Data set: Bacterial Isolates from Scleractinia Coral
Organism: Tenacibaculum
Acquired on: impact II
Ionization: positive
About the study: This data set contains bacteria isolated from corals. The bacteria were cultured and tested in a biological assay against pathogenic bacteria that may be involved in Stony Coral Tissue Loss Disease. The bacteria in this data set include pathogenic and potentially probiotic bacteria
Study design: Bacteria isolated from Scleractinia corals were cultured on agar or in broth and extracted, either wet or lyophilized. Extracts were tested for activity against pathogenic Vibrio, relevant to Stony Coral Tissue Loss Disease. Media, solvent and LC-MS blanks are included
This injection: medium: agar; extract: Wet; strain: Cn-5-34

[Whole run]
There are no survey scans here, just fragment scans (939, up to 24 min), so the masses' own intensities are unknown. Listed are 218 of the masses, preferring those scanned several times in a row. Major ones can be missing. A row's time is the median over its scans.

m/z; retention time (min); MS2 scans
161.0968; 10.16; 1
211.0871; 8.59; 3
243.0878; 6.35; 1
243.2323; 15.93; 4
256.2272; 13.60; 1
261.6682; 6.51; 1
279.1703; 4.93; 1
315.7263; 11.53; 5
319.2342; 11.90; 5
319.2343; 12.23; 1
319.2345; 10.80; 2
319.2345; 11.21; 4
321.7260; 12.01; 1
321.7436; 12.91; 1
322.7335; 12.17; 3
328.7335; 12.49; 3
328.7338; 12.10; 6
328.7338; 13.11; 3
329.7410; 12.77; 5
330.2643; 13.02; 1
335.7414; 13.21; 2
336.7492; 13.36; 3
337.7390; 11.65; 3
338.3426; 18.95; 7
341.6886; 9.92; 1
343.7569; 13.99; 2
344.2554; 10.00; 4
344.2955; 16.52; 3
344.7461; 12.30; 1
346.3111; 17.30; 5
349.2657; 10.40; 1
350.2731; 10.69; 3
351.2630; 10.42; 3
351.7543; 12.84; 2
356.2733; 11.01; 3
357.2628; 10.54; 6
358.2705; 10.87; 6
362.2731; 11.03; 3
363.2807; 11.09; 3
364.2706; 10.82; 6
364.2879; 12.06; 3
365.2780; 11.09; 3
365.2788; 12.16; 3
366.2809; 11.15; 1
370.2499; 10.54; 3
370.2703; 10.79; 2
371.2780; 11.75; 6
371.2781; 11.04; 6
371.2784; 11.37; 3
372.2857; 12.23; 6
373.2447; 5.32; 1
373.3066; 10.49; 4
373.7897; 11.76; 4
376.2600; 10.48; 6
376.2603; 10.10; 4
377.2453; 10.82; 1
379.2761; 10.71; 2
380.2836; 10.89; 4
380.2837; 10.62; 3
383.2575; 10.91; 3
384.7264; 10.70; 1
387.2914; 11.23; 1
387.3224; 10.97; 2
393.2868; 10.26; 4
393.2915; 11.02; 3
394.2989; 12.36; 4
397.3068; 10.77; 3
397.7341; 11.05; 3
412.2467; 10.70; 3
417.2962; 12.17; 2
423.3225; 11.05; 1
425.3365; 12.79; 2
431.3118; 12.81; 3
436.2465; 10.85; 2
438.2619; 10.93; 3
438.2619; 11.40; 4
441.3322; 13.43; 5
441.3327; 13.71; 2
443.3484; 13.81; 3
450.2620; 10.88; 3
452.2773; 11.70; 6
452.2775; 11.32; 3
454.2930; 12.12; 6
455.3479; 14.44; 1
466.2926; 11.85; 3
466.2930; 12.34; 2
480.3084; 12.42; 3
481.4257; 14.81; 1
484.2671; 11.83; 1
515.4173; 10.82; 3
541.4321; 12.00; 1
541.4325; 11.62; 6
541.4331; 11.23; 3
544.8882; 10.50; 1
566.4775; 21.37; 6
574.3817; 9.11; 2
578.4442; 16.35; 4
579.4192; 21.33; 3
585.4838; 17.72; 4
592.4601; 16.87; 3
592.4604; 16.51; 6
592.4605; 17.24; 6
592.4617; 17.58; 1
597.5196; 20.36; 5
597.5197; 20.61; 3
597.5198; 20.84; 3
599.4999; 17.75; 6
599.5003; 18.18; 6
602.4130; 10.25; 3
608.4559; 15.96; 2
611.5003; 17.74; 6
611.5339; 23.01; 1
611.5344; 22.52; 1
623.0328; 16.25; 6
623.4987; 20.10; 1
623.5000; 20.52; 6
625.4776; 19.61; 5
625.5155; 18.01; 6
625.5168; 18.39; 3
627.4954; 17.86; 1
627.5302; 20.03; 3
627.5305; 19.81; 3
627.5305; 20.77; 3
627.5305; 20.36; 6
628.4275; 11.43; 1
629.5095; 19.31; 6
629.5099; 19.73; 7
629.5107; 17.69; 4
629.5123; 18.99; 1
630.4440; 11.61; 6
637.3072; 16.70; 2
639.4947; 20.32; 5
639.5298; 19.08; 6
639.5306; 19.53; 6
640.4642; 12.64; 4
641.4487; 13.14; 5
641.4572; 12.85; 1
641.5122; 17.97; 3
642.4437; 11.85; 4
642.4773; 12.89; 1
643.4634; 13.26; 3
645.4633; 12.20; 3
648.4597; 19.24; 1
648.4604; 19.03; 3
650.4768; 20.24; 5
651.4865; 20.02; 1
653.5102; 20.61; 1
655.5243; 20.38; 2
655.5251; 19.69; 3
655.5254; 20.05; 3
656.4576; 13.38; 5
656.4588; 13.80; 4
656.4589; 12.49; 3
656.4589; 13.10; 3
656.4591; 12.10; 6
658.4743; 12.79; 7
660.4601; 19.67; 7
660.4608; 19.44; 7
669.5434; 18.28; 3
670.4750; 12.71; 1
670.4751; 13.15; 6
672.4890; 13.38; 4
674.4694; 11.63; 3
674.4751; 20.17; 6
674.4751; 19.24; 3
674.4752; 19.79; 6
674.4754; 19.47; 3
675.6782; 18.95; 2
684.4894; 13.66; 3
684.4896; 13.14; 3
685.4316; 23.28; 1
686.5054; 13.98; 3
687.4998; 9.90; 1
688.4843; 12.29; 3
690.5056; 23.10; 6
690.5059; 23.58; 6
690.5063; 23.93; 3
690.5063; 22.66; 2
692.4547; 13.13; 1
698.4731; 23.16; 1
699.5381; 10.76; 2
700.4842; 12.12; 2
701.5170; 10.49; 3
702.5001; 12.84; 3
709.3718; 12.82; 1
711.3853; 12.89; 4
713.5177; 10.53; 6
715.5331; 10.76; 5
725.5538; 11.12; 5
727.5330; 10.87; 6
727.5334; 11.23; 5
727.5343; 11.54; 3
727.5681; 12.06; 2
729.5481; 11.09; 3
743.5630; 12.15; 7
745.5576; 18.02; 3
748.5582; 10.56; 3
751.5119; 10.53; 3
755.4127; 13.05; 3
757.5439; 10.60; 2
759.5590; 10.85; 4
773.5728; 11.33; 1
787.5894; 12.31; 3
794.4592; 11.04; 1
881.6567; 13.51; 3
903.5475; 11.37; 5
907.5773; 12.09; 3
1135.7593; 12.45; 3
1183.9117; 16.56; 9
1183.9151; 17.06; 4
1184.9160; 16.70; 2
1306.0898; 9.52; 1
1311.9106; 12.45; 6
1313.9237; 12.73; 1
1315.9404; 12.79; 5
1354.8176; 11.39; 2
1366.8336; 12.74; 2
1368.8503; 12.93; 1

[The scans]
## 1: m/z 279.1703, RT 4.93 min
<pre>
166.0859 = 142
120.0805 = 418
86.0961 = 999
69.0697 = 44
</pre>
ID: Tentatively H-Leu-Phe-OH, CC(C)CC(N)C(=O)NC(Cc1ccccc1)C(=O)O or a related isomer (C15H22N2O3, [M+H]+). Confidence 0.53. Class: Carboxylic acids and derivatives.
Annotated peaks:
69.0697 C5H9+
86.0961 C5H12N+
120.0805 C8H10N+
166.0859 C9H12NO2+

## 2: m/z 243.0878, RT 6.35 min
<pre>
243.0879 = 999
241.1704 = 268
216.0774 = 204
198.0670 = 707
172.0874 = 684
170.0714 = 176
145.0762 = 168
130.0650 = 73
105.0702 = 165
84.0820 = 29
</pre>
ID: [M+H]+ of C12H10N4O2, probably lumichrome, Cc1cc2nc3[nH]c(=O)[nH]c(=O)c3nc2cc1C. Confidence 0.89. Class: Pteridines and derivatives.
Chance of each structure for C12H10N4O2 [M+H]+:
lumichrome, Cc1cc2nc3[nH]c(=O)[nH]c(=O)c3nc2cc1C (0.89)
not listed (0.11)
Annotated peaks:
105.0702 C8H9+
130.0650 C9H8N+
145.0762 C9H9N2+
170.0714 C10H8N3+
172.0874 C10H10N3+
198.0670 C11H8N3O+
216.0774 C11H10N3O2+
243.0879 C12H11N4O2+ (precursor)

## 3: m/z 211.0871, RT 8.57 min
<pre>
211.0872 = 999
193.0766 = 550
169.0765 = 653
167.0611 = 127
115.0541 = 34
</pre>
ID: [M+H]+ of C13H10N2O, probably 1-acetyl beta carboline, CC(=O)c1nccc2c1[nH]c1ccccc12. Confidence 0.74.
Chance of each structure for C13H10N2O [M+H]+:
1-acetyl beta carboline, CC(=O)c1nccc2c1[nH]c1ccccc12 (0.74)
1-(3H-benzo[e]benzimidazol-2-yl)ethanone, CC(=O)c1nc2c(ccc3ccccc32)[nH]1 (0.05)
not listed (0.21)
Annotated peaks:
115.0541 C9H7+
167.0611 C11H7N2+
169.0765 C11H9N2+
193.0766 C13H9N2+
211.0872 C13H11N2O+ (precursor)

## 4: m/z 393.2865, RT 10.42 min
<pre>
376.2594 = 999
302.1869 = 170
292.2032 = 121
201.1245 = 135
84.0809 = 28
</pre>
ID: Tentatively CC(C)(C)C(=O)Nc1cc(NC(=O)C(C)(C)C)cc(NC(=O)C(C)(C)C)c1 (C21H33N3O3, [M+NH4]+). Confidence 0.65.
Chance of each structure for C21H33N3O3 [M+NH4]+:
CC(C)(C)C(=O)Nc1cc(NC(=O)C(C)(C)C)cc(NC(=O)C(C)(C)C)c1 (0.65)
not listed (0.35)
Annotated peaks:
302.1869 C19H26O3+•
376.2594 C21H34N3O3+

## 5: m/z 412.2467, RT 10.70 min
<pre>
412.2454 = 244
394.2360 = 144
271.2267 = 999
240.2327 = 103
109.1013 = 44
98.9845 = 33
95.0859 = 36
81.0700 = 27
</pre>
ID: Lipid: LPE 13:0 (C18H38NO7P, [M+H]+).
Annotated peaks:
109.1013 C8H13+
240.2327 C15H30NO+
271.2267 C16H31O3+
394.2360 C18H37NO6P+
412.2454 C18H39NO7P+ (precursor)

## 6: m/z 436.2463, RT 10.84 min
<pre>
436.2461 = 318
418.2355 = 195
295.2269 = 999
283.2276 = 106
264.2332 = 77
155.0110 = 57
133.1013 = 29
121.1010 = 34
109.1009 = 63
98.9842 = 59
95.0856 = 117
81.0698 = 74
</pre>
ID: [M+H]+ of LPE 15:2, C20H38NO7P (rule-based lipid annotation).
Annotated peaks:
81.0698 C6H9+
95.0856 C7H11+
98.9842 H4O4P+
109.1009 C8H13+
155.0110 C3H8O5P+
264.2332 C17H30NO+
283.2276 C17H31O3+
295.2269 C18H31O3+
418.2355 C20H37NO6P+
436.2461 C20H39NO7P+ (precursor)

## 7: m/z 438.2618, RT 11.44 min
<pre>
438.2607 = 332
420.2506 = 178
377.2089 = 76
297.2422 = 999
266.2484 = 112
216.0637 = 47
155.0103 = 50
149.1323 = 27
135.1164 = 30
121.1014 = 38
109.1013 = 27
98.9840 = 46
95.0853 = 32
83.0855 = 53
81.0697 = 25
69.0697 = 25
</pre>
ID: lysophosphatidylethanolamine; LPE 15:1; C20H40NO7P; [M+H]+.
Annotated peaks:
83.0855 C6H11+
98.9840 H4O4P+
155.0103 C3H8O5P+
216.0637 C5H15NO6P+
266.2484 C17H32NO+
297.2422 C18H33O3+
377.2089 C18H34O6P+
420.2506 C20H39NO6P+
438.2607 C20H41NO7P+ (precursor)

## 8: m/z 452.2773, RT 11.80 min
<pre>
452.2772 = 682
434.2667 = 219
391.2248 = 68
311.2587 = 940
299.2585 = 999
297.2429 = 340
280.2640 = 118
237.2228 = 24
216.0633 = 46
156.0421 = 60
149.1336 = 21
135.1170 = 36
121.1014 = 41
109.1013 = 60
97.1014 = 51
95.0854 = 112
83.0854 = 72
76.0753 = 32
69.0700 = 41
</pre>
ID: lysophosphatidylethanolamine; LPE 16:1; C21H42NO7P; [M+H]+. Double-bond position and branching are not determined.
Annotated peaks:
69.0700 C5H9+
83.0854 C6H11+
95.0854 C7H11+
97.1014 C7H13+
109.1013 C8H13+
121.1014 C9H13+
156.0421 C3H11NO4P+
216.0633 C5H15NO6P+
280.2640 C18H34NO+
297.2429 C18H33O3+
299.2585 C18H35O3+
311.2587 C19H35O3+
391.2248 C19H36O6P+
434.2667 C21H41NO6P+
452.2772 C21H43NO7P+ (precursor)

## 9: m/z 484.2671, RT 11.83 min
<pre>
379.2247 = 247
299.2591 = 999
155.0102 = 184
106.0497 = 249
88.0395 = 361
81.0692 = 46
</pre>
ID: A weak lead: LPS 15:0, C21H42NO9P, [M+H]+. Confidence 0.57.
Annotated peaks:
81.0692 C6H9+
88.0395 C3H6NO2+
106.0497 C3H8NO3+
155.0102 C3H8O5P+
299.2591 C18H35O3+
379.2247 C18H36O6P+

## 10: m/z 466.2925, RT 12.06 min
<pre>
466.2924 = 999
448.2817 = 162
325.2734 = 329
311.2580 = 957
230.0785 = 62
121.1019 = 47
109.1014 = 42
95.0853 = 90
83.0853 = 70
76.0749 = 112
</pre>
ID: Lipid: LPE 17:1 (C22H44NO7P, [M+H]+).
Annotated peaks:
76.0749 C3H10NO+
83.0853 C6H11+
95.0853 C7H11+
109.1014 C8H13+
121.1019 C9H13+
230.0785 C6H17NO6P+
311.2580 C19H35O3+
325.2734 C20H37O3+
448.2817 C22H43NO6P+
466.2924 C22H45NO7P+ (precursor)

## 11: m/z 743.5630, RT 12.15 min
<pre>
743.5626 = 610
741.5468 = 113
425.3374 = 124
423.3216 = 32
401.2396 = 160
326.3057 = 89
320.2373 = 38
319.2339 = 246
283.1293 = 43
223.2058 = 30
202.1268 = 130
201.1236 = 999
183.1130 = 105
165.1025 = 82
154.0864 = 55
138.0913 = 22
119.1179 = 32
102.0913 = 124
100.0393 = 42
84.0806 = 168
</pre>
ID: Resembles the [M+H]+ spectrum of a known compound (CCCCCCCCCCCCCC(=O)N(O)CCCCCNC(=O)CCC(=O)N(O)CCCCCNC(=O)CCC(=O)N(O)CCCCCN, m/z 729.5484); the precursor differs by +CH2. Ion C38H75N6O8+, neutral C38H74N6O8. The formula is firmer than the structure.
Annotated peaks:
183.1130 C9H15N2O2+
326.3057 C20H40NO2+
401.2396 C18H33N4O6+
425.3374 C24H45N2O4+
743.5626 C38H75N6O8+ (precursor)

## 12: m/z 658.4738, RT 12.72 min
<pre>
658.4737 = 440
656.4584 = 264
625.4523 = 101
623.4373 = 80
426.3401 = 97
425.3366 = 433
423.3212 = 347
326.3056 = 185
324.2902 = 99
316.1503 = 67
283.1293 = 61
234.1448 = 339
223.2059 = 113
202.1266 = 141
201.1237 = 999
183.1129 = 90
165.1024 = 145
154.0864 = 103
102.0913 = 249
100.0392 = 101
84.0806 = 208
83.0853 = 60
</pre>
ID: Tentatively Tenacibactin M, CC(C)CCCCCCCCCCCC(=O)N(O)CCCCCNC(=O)CCC(=O)N(O)CCCCCNC(=O)CCC(=O)NO or a related isomer (C33H63N5O8, [M+H]+). Confidence 0.51.
Chance of each structure for C33H63N5O8 [M+H]+:
Tenacibactin M, CC(C)CCCCCCCCCCCC(=O)N(O)CCCCCNC(=O)CCC(=O)N(O)CCCCCNC(=O)CCC(=O)NO (0.35)
not listed (0.65)
Annotated peaks:
83.0853 C6H11+
84.0806 C5H10N+
100.0392 C4H6NO2+
102.0913 C5H12NO+
154.0864 C8H12NO2+
183.1129 C9H15N2O2+
223.2059 C15H27O+
234.1448 C9H20N3O4+
283.1293 C13H19N2O5+
316.1503 C13H22N3O6+
324.2902 C20H38NO2+
326.3056 C20H40NO2+
423.3212 C24H43N2O4+
425.3366 C24H45N2O4+
623.4373 C33H59N4O7+
658.4737 C33H64N5O8+ (precursor)

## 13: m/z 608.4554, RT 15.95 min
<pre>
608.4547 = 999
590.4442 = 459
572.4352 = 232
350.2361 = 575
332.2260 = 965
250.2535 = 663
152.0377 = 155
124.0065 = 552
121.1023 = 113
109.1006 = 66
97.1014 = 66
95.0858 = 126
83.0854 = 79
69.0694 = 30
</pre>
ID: Tentatively RIF-1, CC(C)CCCCCCCCCCC(O)C(=O)NC(CS(=O)(=O)O)C(O)CC(O)CCCCCCCCCC(C)C or a related isomer (C32H65NO7S, [M+H]+). Confidence 0.50.
Chance of each structure for C32H65NO7S [M+H]+:
RIF-1, CC(C)CCCCCCCCCCC(O)C(=O)NC(CS(=O)(=O)O)C(O)CC(O)CCCCCCCCCC(C)C (0.38)
not listed (0.62)
Annotated peaks:
83.0854 C6H11+
95.0858 C7H11+
97.1014 C7H13+
109.1006 C8H13+
124.0065 C2H6NO3S+
152.0377 C4H10NO3S+
250.2535 C17H32N+
332.2260 C17H34NO3S+
350.2361 C17H36NO4S+
572.4352 C32H62NO5S+
590.4442 C32H64NO6S+
608.4547 C32H66NO7S+ (precursor)

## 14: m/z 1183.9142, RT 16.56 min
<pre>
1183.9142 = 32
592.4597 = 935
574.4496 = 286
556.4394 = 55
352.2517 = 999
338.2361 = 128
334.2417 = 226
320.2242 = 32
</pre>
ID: Ion C64H131N2O12S2+, likely [2M+H]+ of C32H65NO6S; structure open. Confidence 0.86. Class: Fatty Acyls. Another ion of the same compound would help confirm this.
Annotated peaks:
334.2417 C17H36NO3S+
338.2361 C16H36NO4S+
352.2517 C17H38NO4S+
1183.9142 C64H131N2O12S2+ (precursor)

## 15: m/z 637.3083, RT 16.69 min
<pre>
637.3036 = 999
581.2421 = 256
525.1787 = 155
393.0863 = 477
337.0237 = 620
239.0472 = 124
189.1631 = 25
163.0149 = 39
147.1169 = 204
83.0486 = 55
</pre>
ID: Tentatively CC(C)(C)c1ccc(OP2(=O)OCC3(CO2)COP(=O)(Oc2ccc(C(C)(C)C)cc2C(C)(C)C)OC3)c(C(C)(C)C)c1 (C33H50O8P2, [M+H]+). Confidence 0.63.
Chance of each structure for C33H50O8P2 [M+H]+:
CC(C)(C)c1ccc(OP2(=O)OCC3(CO2)COP(=O)(Oc2ccc(C(C)(C)C)cc2C(C)(C)C)OC3)c(C(C)(C)C)c1 (0.63)
not listed (0.37)
Annotated peaks:
83.0486 C5H7O+
147.1169 C11H15+
163.0149 C5H8O4P+
189.1631 C14H21+
239.0472 C11H12O4P+
393.0863 C15H23O8P2+
525.1787 C25H35O8P2+
581.2421 C29H43O8P2+
637.3036 C33H51O8P2+ (precursor)

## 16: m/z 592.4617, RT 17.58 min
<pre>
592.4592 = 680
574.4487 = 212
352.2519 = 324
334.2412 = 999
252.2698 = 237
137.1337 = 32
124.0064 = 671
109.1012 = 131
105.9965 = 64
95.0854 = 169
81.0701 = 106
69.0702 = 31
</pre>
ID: Tentatively CC(C)CCCCCCCCCCCC(O)C(CS(=O)(=O)O)NC(=O)C(O)CCCCCCCCCCC(C)C or a related isomer (C32H65NO6S, [M+H]+). Confidence 0.51. Class: Fatty Acyls.
Chance of each structure for C32H65NO6S [M+H]+:
CC(C)CCCCCCCCCCCC(O)C(CS(=O)(=O)O)NC(=O)C(O)CCCCCCCCCCC(C)C (0.18)
CCCCCCCCCCCCCCC(O)C(CS(=O)(=O)O)NC(=O)C(O)CCCCCCCCCCCCC (0.12)
not listed (0.70)
Annotated peaks:
81.0701 C6H9+
95.0854 C7H11+
105.9965 C2H4NO2S+
109.1012 C8H13+
124.0064 C2H6NO3S+
252.2698 C17H34N+
334.2412 C17H36NO3S+
352.2519 C17H38NO4S+
574.4487 C32H64NO5S+
592.4592 C32H66NO6S+ (precursor)

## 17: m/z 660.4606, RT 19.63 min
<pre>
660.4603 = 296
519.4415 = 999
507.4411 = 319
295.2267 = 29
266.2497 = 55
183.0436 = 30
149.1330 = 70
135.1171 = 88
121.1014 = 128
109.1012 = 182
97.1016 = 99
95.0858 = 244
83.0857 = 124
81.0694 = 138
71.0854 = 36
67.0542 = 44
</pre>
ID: phosphatidylethanolamine; PE 30:2; C35H66NO8P; [M+H]+.
Annotated peaks:
67.0542 C5H7+
81.0694 C6H9+
83.0857 C6H11+
95.0858 C7H11+
97.1016 C7H13+
109.1012 C8H13+
121.1014 C9H13+
135.1171 C10H15+
149.1330 C11H17+
507.4411 C32H59O4+
519.4415 C33H59O4+
660.4603 C35H67NO8P+ (precursor)

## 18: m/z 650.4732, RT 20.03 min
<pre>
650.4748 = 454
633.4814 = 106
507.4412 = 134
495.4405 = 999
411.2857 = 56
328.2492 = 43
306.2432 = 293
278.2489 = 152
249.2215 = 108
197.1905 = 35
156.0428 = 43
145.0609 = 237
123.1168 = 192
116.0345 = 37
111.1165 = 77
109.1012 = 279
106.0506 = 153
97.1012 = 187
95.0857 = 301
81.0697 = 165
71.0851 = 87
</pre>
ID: Lipid PE 29:0 (C34H68NO8P, [M+H]+); chains and positions are not fixed. Confidence 0.93.
Annotated peaks:
71.0851 C5H11+
81.0697 C6H9+
95.0857 C7H11+
97.1012 C7H13+
106.0506 C3H8NO3+
109.1012 C8H13+
111.1165 C8H15+
123.1168 C9H15+
156.0428 C3H11NO4P+
249.2215 C17H29O+
278.2489 C18H32NO+
306.2432 C19H32NO2+
328.2492 C18H34NO4+
411.2857 C20H44O6P+
495.4405 C31H59O4+
507.4412 C32H59O4+
650.4748 C34H69NO8P+ (precursor)

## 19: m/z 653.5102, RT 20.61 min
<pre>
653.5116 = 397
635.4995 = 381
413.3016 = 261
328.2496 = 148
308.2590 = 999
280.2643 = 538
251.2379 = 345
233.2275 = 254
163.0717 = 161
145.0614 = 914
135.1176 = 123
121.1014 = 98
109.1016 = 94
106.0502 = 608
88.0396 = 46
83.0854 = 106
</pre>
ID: Tentatively CCCCCC=CCCCCCCCC(=O)OC(CCCCCCCC)CCCCCCCC(=O)NCC(=O)NC(CO)C(=O)O or a related isomer (C37H68N2O7, [M+H]+). Confidence 0.52.
Annotated peaks:
83.0854 C6H11+
88.0396 C3H6NO2+
106.0502 C3H8NO3+
109.1016 C8H13+
121.1014 C9H13+
135.1176 C10H15+
145.0614 C5H9N2O3+
163.0717 C5H11N2O4+
233.2275 C17H29+
251.2379 C17H31O+
280.2643 C18H34NO+
308.2590 C19H34NO2+
328.2496 C18H34NO4+
413.3016 C22H41N2O5+
635.4995 C37H67N2O6+
653.5116 C37H69N2O7+ (precursor)

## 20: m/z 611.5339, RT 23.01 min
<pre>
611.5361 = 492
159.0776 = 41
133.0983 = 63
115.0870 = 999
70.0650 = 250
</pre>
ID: Tentatively 5-amino-2-(9-decanoyloxyhenicosanoylamino)pentanoic acid, CCCCCCCCCCCCC(CCCCCCCC(=O)NC(CCCN)C(=O)O)OC(=O)CCCCCCCCC or a related isomer (C36H70N2O5, [M+H]+). Confidence 0.52. Class: Carboxylic acids and derivatives.
Chance of each structure for C36H70N2O5 [M+H]+:
5-amino-2-(9-decanoyloxyhenicosanoylamino)pentanoic acid, CCCCCCCCCCCCC(CCCCCCCC(=O)NC(CCCN)C(=O)O)OC(=O)CCCCCCCCC (0.37)
5-amino-2-(7-henicosanoyloxydecanoylamino)pentanoic acid, CCCCCCCCCCCCCCCCCCCCC(=O)OC(CCC)CCCCCC(=O)NC(CCCN)C(=O)O (0.18)
5-amino-2-(9-undecanoyloxyicosanoylamino)pentanoic acid, CCCCCCCCCCCC(CCCCCCCC(=O)NC(CCCN)C(=O)O)OC(=O)CCCCCCCCCC (0.08)
5-amino-2-(9-dodecanoyloxynonadecanoylamino)pentanoic acid, CCCCCCCCCCCC(=O)OC(CCCCCCCCCC)CCCCCCCC(=O)NC(CCCN)C(=O)O (0.08)
5-amino-2-(9-tridecanoyloxyoctadecanoylamino)pentanoic acid, CCCCCCCCCCCCC(=O)OC(CCCCCCCCC)CCCCCCCC(=O)NC(CCCN)C(=O)O (0.05)
not listed (0.24)
Annotated peaks:
70.0650 C4H8N+
115.0870 C5H11N2O+
611.5361 C36H71N2O5+ (precursor)

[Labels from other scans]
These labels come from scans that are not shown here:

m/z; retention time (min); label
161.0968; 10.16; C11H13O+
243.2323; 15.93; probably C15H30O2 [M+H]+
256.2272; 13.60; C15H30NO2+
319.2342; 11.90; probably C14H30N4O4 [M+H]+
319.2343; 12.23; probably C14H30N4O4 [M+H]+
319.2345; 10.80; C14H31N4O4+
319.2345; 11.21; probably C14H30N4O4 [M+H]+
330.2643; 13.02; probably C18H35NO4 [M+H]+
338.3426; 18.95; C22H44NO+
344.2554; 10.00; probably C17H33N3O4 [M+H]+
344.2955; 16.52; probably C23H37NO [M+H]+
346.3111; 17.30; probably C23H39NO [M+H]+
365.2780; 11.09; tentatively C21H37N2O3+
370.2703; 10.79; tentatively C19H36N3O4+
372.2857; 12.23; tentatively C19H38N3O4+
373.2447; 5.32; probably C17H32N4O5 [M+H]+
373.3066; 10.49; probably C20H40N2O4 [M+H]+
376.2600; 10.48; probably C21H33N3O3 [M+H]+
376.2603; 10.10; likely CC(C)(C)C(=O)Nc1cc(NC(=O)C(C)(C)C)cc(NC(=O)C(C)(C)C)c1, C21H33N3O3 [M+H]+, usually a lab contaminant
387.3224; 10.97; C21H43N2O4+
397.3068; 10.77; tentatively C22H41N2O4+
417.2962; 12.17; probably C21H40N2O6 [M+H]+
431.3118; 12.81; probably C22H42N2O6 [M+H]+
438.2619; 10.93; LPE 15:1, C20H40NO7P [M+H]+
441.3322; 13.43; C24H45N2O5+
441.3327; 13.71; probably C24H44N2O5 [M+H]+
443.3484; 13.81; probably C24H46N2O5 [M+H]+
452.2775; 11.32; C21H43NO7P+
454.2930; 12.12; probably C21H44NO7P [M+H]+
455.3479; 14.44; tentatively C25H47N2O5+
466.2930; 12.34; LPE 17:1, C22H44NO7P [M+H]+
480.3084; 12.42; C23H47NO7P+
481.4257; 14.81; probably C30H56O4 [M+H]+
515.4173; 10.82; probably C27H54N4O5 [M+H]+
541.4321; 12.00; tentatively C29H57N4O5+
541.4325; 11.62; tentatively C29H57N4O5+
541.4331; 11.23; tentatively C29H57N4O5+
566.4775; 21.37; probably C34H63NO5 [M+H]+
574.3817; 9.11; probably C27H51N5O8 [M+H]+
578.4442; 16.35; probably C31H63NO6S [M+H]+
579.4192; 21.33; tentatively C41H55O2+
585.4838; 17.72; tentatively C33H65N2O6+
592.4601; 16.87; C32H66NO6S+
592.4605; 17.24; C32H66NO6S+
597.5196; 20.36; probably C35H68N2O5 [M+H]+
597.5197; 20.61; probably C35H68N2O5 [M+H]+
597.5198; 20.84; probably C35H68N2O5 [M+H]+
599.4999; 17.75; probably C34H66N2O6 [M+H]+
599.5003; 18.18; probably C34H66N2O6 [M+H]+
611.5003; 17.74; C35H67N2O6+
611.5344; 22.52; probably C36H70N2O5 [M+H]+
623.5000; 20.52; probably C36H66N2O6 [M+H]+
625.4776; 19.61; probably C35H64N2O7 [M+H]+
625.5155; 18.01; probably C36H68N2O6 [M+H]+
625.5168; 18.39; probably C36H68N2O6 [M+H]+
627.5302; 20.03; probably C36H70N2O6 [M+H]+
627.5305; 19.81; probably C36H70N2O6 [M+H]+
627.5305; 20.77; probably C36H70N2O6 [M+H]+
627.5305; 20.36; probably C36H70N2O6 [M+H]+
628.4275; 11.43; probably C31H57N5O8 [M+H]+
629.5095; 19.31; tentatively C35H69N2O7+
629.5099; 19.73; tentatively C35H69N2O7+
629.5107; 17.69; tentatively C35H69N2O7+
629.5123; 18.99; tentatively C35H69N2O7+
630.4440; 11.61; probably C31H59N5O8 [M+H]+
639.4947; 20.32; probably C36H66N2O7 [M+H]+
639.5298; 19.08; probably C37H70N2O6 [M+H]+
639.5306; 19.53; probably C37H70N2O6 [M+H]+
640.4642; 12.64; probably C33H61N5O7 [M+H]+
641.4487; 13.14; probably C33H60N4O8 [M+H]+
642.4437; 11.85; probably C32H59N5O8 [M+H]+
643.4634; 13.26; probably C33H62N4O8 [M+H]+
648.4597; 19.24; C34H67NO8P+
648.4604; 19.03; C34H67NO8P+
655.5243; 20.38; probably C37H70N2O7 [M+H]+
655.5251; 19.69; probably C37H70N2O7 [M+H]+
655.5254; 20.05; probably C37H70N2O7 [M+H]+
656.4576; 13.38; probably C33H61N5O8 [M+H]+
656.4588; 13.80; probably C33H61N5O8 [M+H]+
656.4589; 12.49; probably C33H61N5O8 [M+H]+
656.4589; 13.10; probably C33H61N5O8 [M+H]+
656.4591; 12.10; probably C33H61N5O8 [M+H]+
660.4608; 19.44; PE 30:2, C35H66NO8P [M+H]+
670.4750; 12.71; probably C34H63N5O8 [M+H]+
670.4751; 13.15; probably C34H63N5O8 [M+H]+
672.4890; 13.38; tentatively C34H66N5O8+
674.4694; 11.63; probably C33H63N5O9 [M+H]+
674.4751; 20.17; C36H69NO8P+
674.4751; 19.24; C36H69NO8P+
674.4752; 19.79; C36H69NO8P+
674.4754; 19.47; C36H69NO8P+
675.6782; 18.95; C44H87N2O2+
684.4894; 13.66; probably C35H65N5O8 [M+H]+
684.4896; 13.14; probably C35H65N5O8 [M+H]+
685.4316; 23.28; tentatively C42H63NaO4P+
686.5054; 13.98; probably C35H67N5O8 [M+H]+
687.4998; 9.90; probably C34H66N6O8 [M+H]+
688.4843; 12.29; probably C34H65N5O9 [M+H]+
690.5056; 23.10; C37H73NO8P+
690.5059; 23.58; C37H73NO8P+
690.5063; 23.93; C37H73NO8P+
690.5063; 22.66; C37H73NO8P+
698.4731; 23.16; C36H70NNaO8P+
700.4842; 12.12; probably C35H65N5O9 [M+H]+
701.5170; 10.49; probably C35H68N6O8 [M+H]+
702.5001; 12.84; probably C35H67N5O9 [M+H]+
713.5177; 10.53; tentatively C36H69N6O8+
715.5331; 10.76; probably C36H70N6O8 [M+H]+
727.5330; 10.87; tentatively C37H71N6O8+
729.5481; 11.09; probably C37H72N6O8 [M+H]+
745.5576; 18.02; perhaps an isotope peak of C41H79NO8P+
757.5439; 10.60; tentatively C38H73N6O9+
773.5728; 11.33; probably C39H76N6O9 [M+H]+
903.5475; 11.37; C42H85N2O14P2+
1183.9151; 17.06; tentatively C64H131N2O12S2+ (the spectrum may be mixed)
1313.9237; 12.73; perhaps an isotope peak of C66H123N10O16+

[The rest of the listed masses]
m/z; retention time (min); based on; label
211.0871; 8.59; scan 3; likely 1-acetyl beta carboline, C13H10N2O [M+H]+
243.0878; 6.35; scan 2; likely lumichrome, C12H10N4O2 [M+H]+
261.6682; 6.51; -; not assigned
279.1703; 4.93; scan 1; tentatively H-Leu-Phe-OH or an isomer, C15H22N2O3 [M+H]+
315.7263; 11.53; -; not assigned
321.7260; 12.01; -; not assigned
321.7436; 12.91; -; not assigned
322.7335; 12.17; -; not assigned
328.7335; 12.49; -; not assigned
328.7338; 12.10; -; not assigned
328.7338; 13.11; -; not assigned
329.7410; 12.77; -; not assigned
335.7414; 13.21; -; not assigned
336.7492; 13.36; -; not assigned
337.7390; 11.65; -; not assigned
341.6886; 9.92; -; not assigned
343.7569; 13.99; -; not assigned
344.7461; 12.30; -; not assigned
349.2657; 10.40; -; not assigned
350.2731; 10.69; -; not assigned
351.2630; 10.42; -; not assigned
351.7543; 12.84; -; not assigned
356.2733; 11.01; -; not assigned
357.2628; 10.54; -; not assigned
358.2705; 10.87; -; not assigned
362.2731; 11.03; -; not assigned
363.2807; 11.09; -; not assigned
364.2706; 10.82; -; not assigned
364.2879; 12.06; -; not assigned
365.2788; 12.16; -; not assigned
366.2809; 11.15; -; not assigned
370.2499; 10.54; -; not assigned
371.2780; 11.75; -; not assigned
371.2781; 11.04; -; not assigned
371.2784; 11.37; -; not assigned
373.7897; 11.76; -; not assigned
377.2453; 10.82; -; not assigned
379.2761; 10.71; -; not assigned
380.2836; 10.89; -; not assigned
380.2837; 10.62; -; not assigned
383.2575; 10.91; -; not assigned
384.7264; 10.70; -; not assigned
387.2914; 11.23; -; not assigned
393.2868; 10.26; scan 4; tentatively CC(C)(C)C(=O)Nc1cc(NC(=O)C(C)(C)C)cc(NC(=O)C(C)(C)C)c1, C21H33N3O3 [M+NH4]+, usually a lab contaminant
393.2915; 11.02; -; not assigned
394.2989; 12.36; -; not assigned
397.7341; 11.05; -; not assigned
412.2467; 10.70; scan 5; LPE 13:0, C18H38NO7P [M+H]+
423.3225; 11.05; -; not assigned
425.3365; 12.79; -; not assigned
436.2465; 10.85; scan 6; LPE 15:2, C20H38NO7P [M+H]+
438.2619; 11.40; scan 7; LPE 15:1, C20H40NO7P [M+H]+
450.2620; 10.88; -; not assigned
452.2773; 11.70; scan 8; LPE 16:1, C21H42NO7P [M+H]+
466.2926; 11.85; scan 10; LPE 17:1, C22H44NO7P [M+H]+
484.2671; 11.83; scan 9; tentatively LPS 15:0, C21H42NO9P [M+H]+
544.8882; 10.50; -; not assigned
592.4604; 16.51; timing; probably [M+H]+ of the molecule that gives 1183.9117 (C32H65NO6S)
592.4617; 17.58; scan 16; tentatively CC(C)CCCCCCCCCCCC(O)C(CS(=O)(=O)O)NC(=O)C(O)CCCCCCCCCCC(C)C or an isomer, C32H65NO6S [M+H]+
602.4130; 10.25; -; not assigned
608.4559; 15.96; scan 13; tentatively RIF-1 or an isomer, C32H65NO7S [M+H]+
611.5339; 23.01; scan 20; tentatively 5-amino-2-(9-decanoyloxyhenicosanoylamino)pentanoic acid or an isomer, C36H70N2O5 [M+H]+
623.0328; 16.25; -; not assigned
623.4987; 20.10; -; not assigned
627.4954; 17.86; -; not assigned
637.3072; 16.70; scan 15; tentatively CC(C)(C)c1ccc(OP2(=O)OCC3(CO2)COP(=O)(Oc2ccc(C(C)(C)C)cc2C(C)(C)C)OC3)c(C(C)(C)C)c1, C33H50O8P2 [M+H]+, usually a lab contaminant
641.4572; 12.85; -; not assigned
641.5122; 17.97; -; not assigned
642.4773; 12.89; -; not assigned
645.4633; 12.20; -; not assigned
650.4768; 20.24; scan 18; PE 29:0, C34H68NO8P [M+H]+
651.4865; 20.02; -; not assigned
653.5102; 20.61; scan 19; tentatively CCCCCC=CCCCCCCCC(=O)OC(CCCCCCCC)CCCCCCCC(=O)NCC(=O)NC(CO)C(=O)O or an isomer, C37H68N2O7 [M+H]+
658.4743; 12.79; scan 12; tentatively Tenacibactin M or an isomer, C33H63N5O8 [M+H]+
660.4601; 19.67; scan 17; PE 30:2, C35H66NO8P [M+H]+
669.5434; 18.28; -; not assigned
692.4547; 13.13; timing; probably [M+Na]+ of the molecule that gives 670.4751 (C34H63N5O8)
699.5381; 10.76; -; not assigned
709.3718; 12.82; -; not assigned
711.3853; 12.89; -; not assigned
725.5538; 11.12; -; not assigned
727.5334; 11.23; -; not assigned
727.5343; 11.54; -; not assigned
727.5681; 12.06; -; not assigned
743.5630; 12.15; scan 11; probably C38H74N6O8 [M+H]+
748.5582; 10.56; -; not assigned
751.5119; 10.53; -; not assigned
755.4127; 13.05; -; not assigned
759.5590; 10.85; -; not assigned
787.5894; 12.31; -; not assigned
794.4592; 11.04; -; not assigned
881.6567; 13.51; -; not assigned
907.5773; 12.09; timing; probably [2M+H]+ of the molecule that gives 454.2930 (C21H44NO7P)
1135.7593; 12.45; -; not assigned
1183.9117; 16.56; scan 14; probably C32H65NO6S [2M+H]+
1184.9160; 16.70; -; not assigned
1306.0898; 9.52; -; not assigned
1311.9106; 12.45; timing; probably [2M+H]+ of the molecule that gives 656.4589 (C33H61N5O8)
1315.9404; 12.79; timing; probably [2M+H]+ of the molecule that gives 658.4743 (tentatively Tenacibactin M or an isomer)
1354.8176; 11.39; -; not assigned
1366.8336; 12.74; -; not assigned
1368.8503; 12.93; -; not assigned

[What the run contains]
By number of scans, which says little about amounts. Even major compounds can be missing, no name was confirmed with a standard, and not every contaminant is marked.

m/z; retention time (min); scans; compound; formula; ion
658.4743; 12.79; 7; tentatively Tenacibactin M or an isomer; C33H63N5O8; [M+H]+
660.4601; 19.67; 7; PE 30:2; C35H66NO8P; [M+H]+
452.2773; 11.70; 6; LPE 16:1; C21H42NO7P; [M+H]+
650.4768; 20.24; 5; PE 29:0; C34H68NO8P; [M+H]+
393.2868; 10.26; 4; tentatively CC(C)(C)C(=O)Nc1cc(NC(=O)C(C)(C)C)cc(NC(=O)C(C)(C)C)c1, usually a lab contaminant; C21H33N3O3; [M+NH4]+
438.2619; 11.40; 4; LPE 15:1; C20H40NO7P; [M+H]+
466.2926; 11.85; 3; LPE 17:1; C22H44NO7P; [M+H]+
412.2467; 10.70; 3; LPE 13:0; C18H38NO7P; [M+H]+
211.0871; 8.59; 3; likely 1-acetyl beta carboline; C13H10N2O; [M+H]+
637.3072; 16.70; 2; tentatively CC(C)(C)c1ccc(OP2(=O)OCC3(CO2)COP(=O)(Oc2ccc(C(C)(C)C)cc2C(C)(C)C)OC3)c(C(C)(C)C)c1, usually a lab contaminant; C33H50O8P2; [M+H]+
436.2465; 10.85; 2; LPE 15:2; C20H38NO7P; [M+H]+
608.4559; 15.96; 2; tentatively RIF-1 or an isomer; C32H65NO7S; [M+H]+
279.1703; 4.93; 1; tentatively H-Leu-Phe-OH or an isomer; C15H22N2O3; [M+H]+
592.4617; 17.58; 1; tentatively CC(C)CCCCCCCCCCCC(O)C(CS(=O)(=O)O)NC(=O)C(O)CCCCCCCCCCC(C)C or an isomer; C32H65NO6S; [M+H]+
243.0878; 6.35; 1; likely lumichrome; C12H10N4O2; [M+H]+
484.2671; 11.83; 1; tentatively LPS 15:0; C21H42NO9P; [M+H]+
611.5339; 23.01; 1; tentatively 5-amino-2-(9-decanoyloxyhenicosanoylamino)pentanoic acid or an isomer; C36H70N2O5; [M+H]+
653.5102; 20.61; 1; tentatively CCCCCC=CCCCCCCCC(=O)OC(CCCCCCCC)CCCCCCCC(=O)NCC(=O)NC(CO)C(=O)O or an isomer; C37H68N2O7; [M+H]+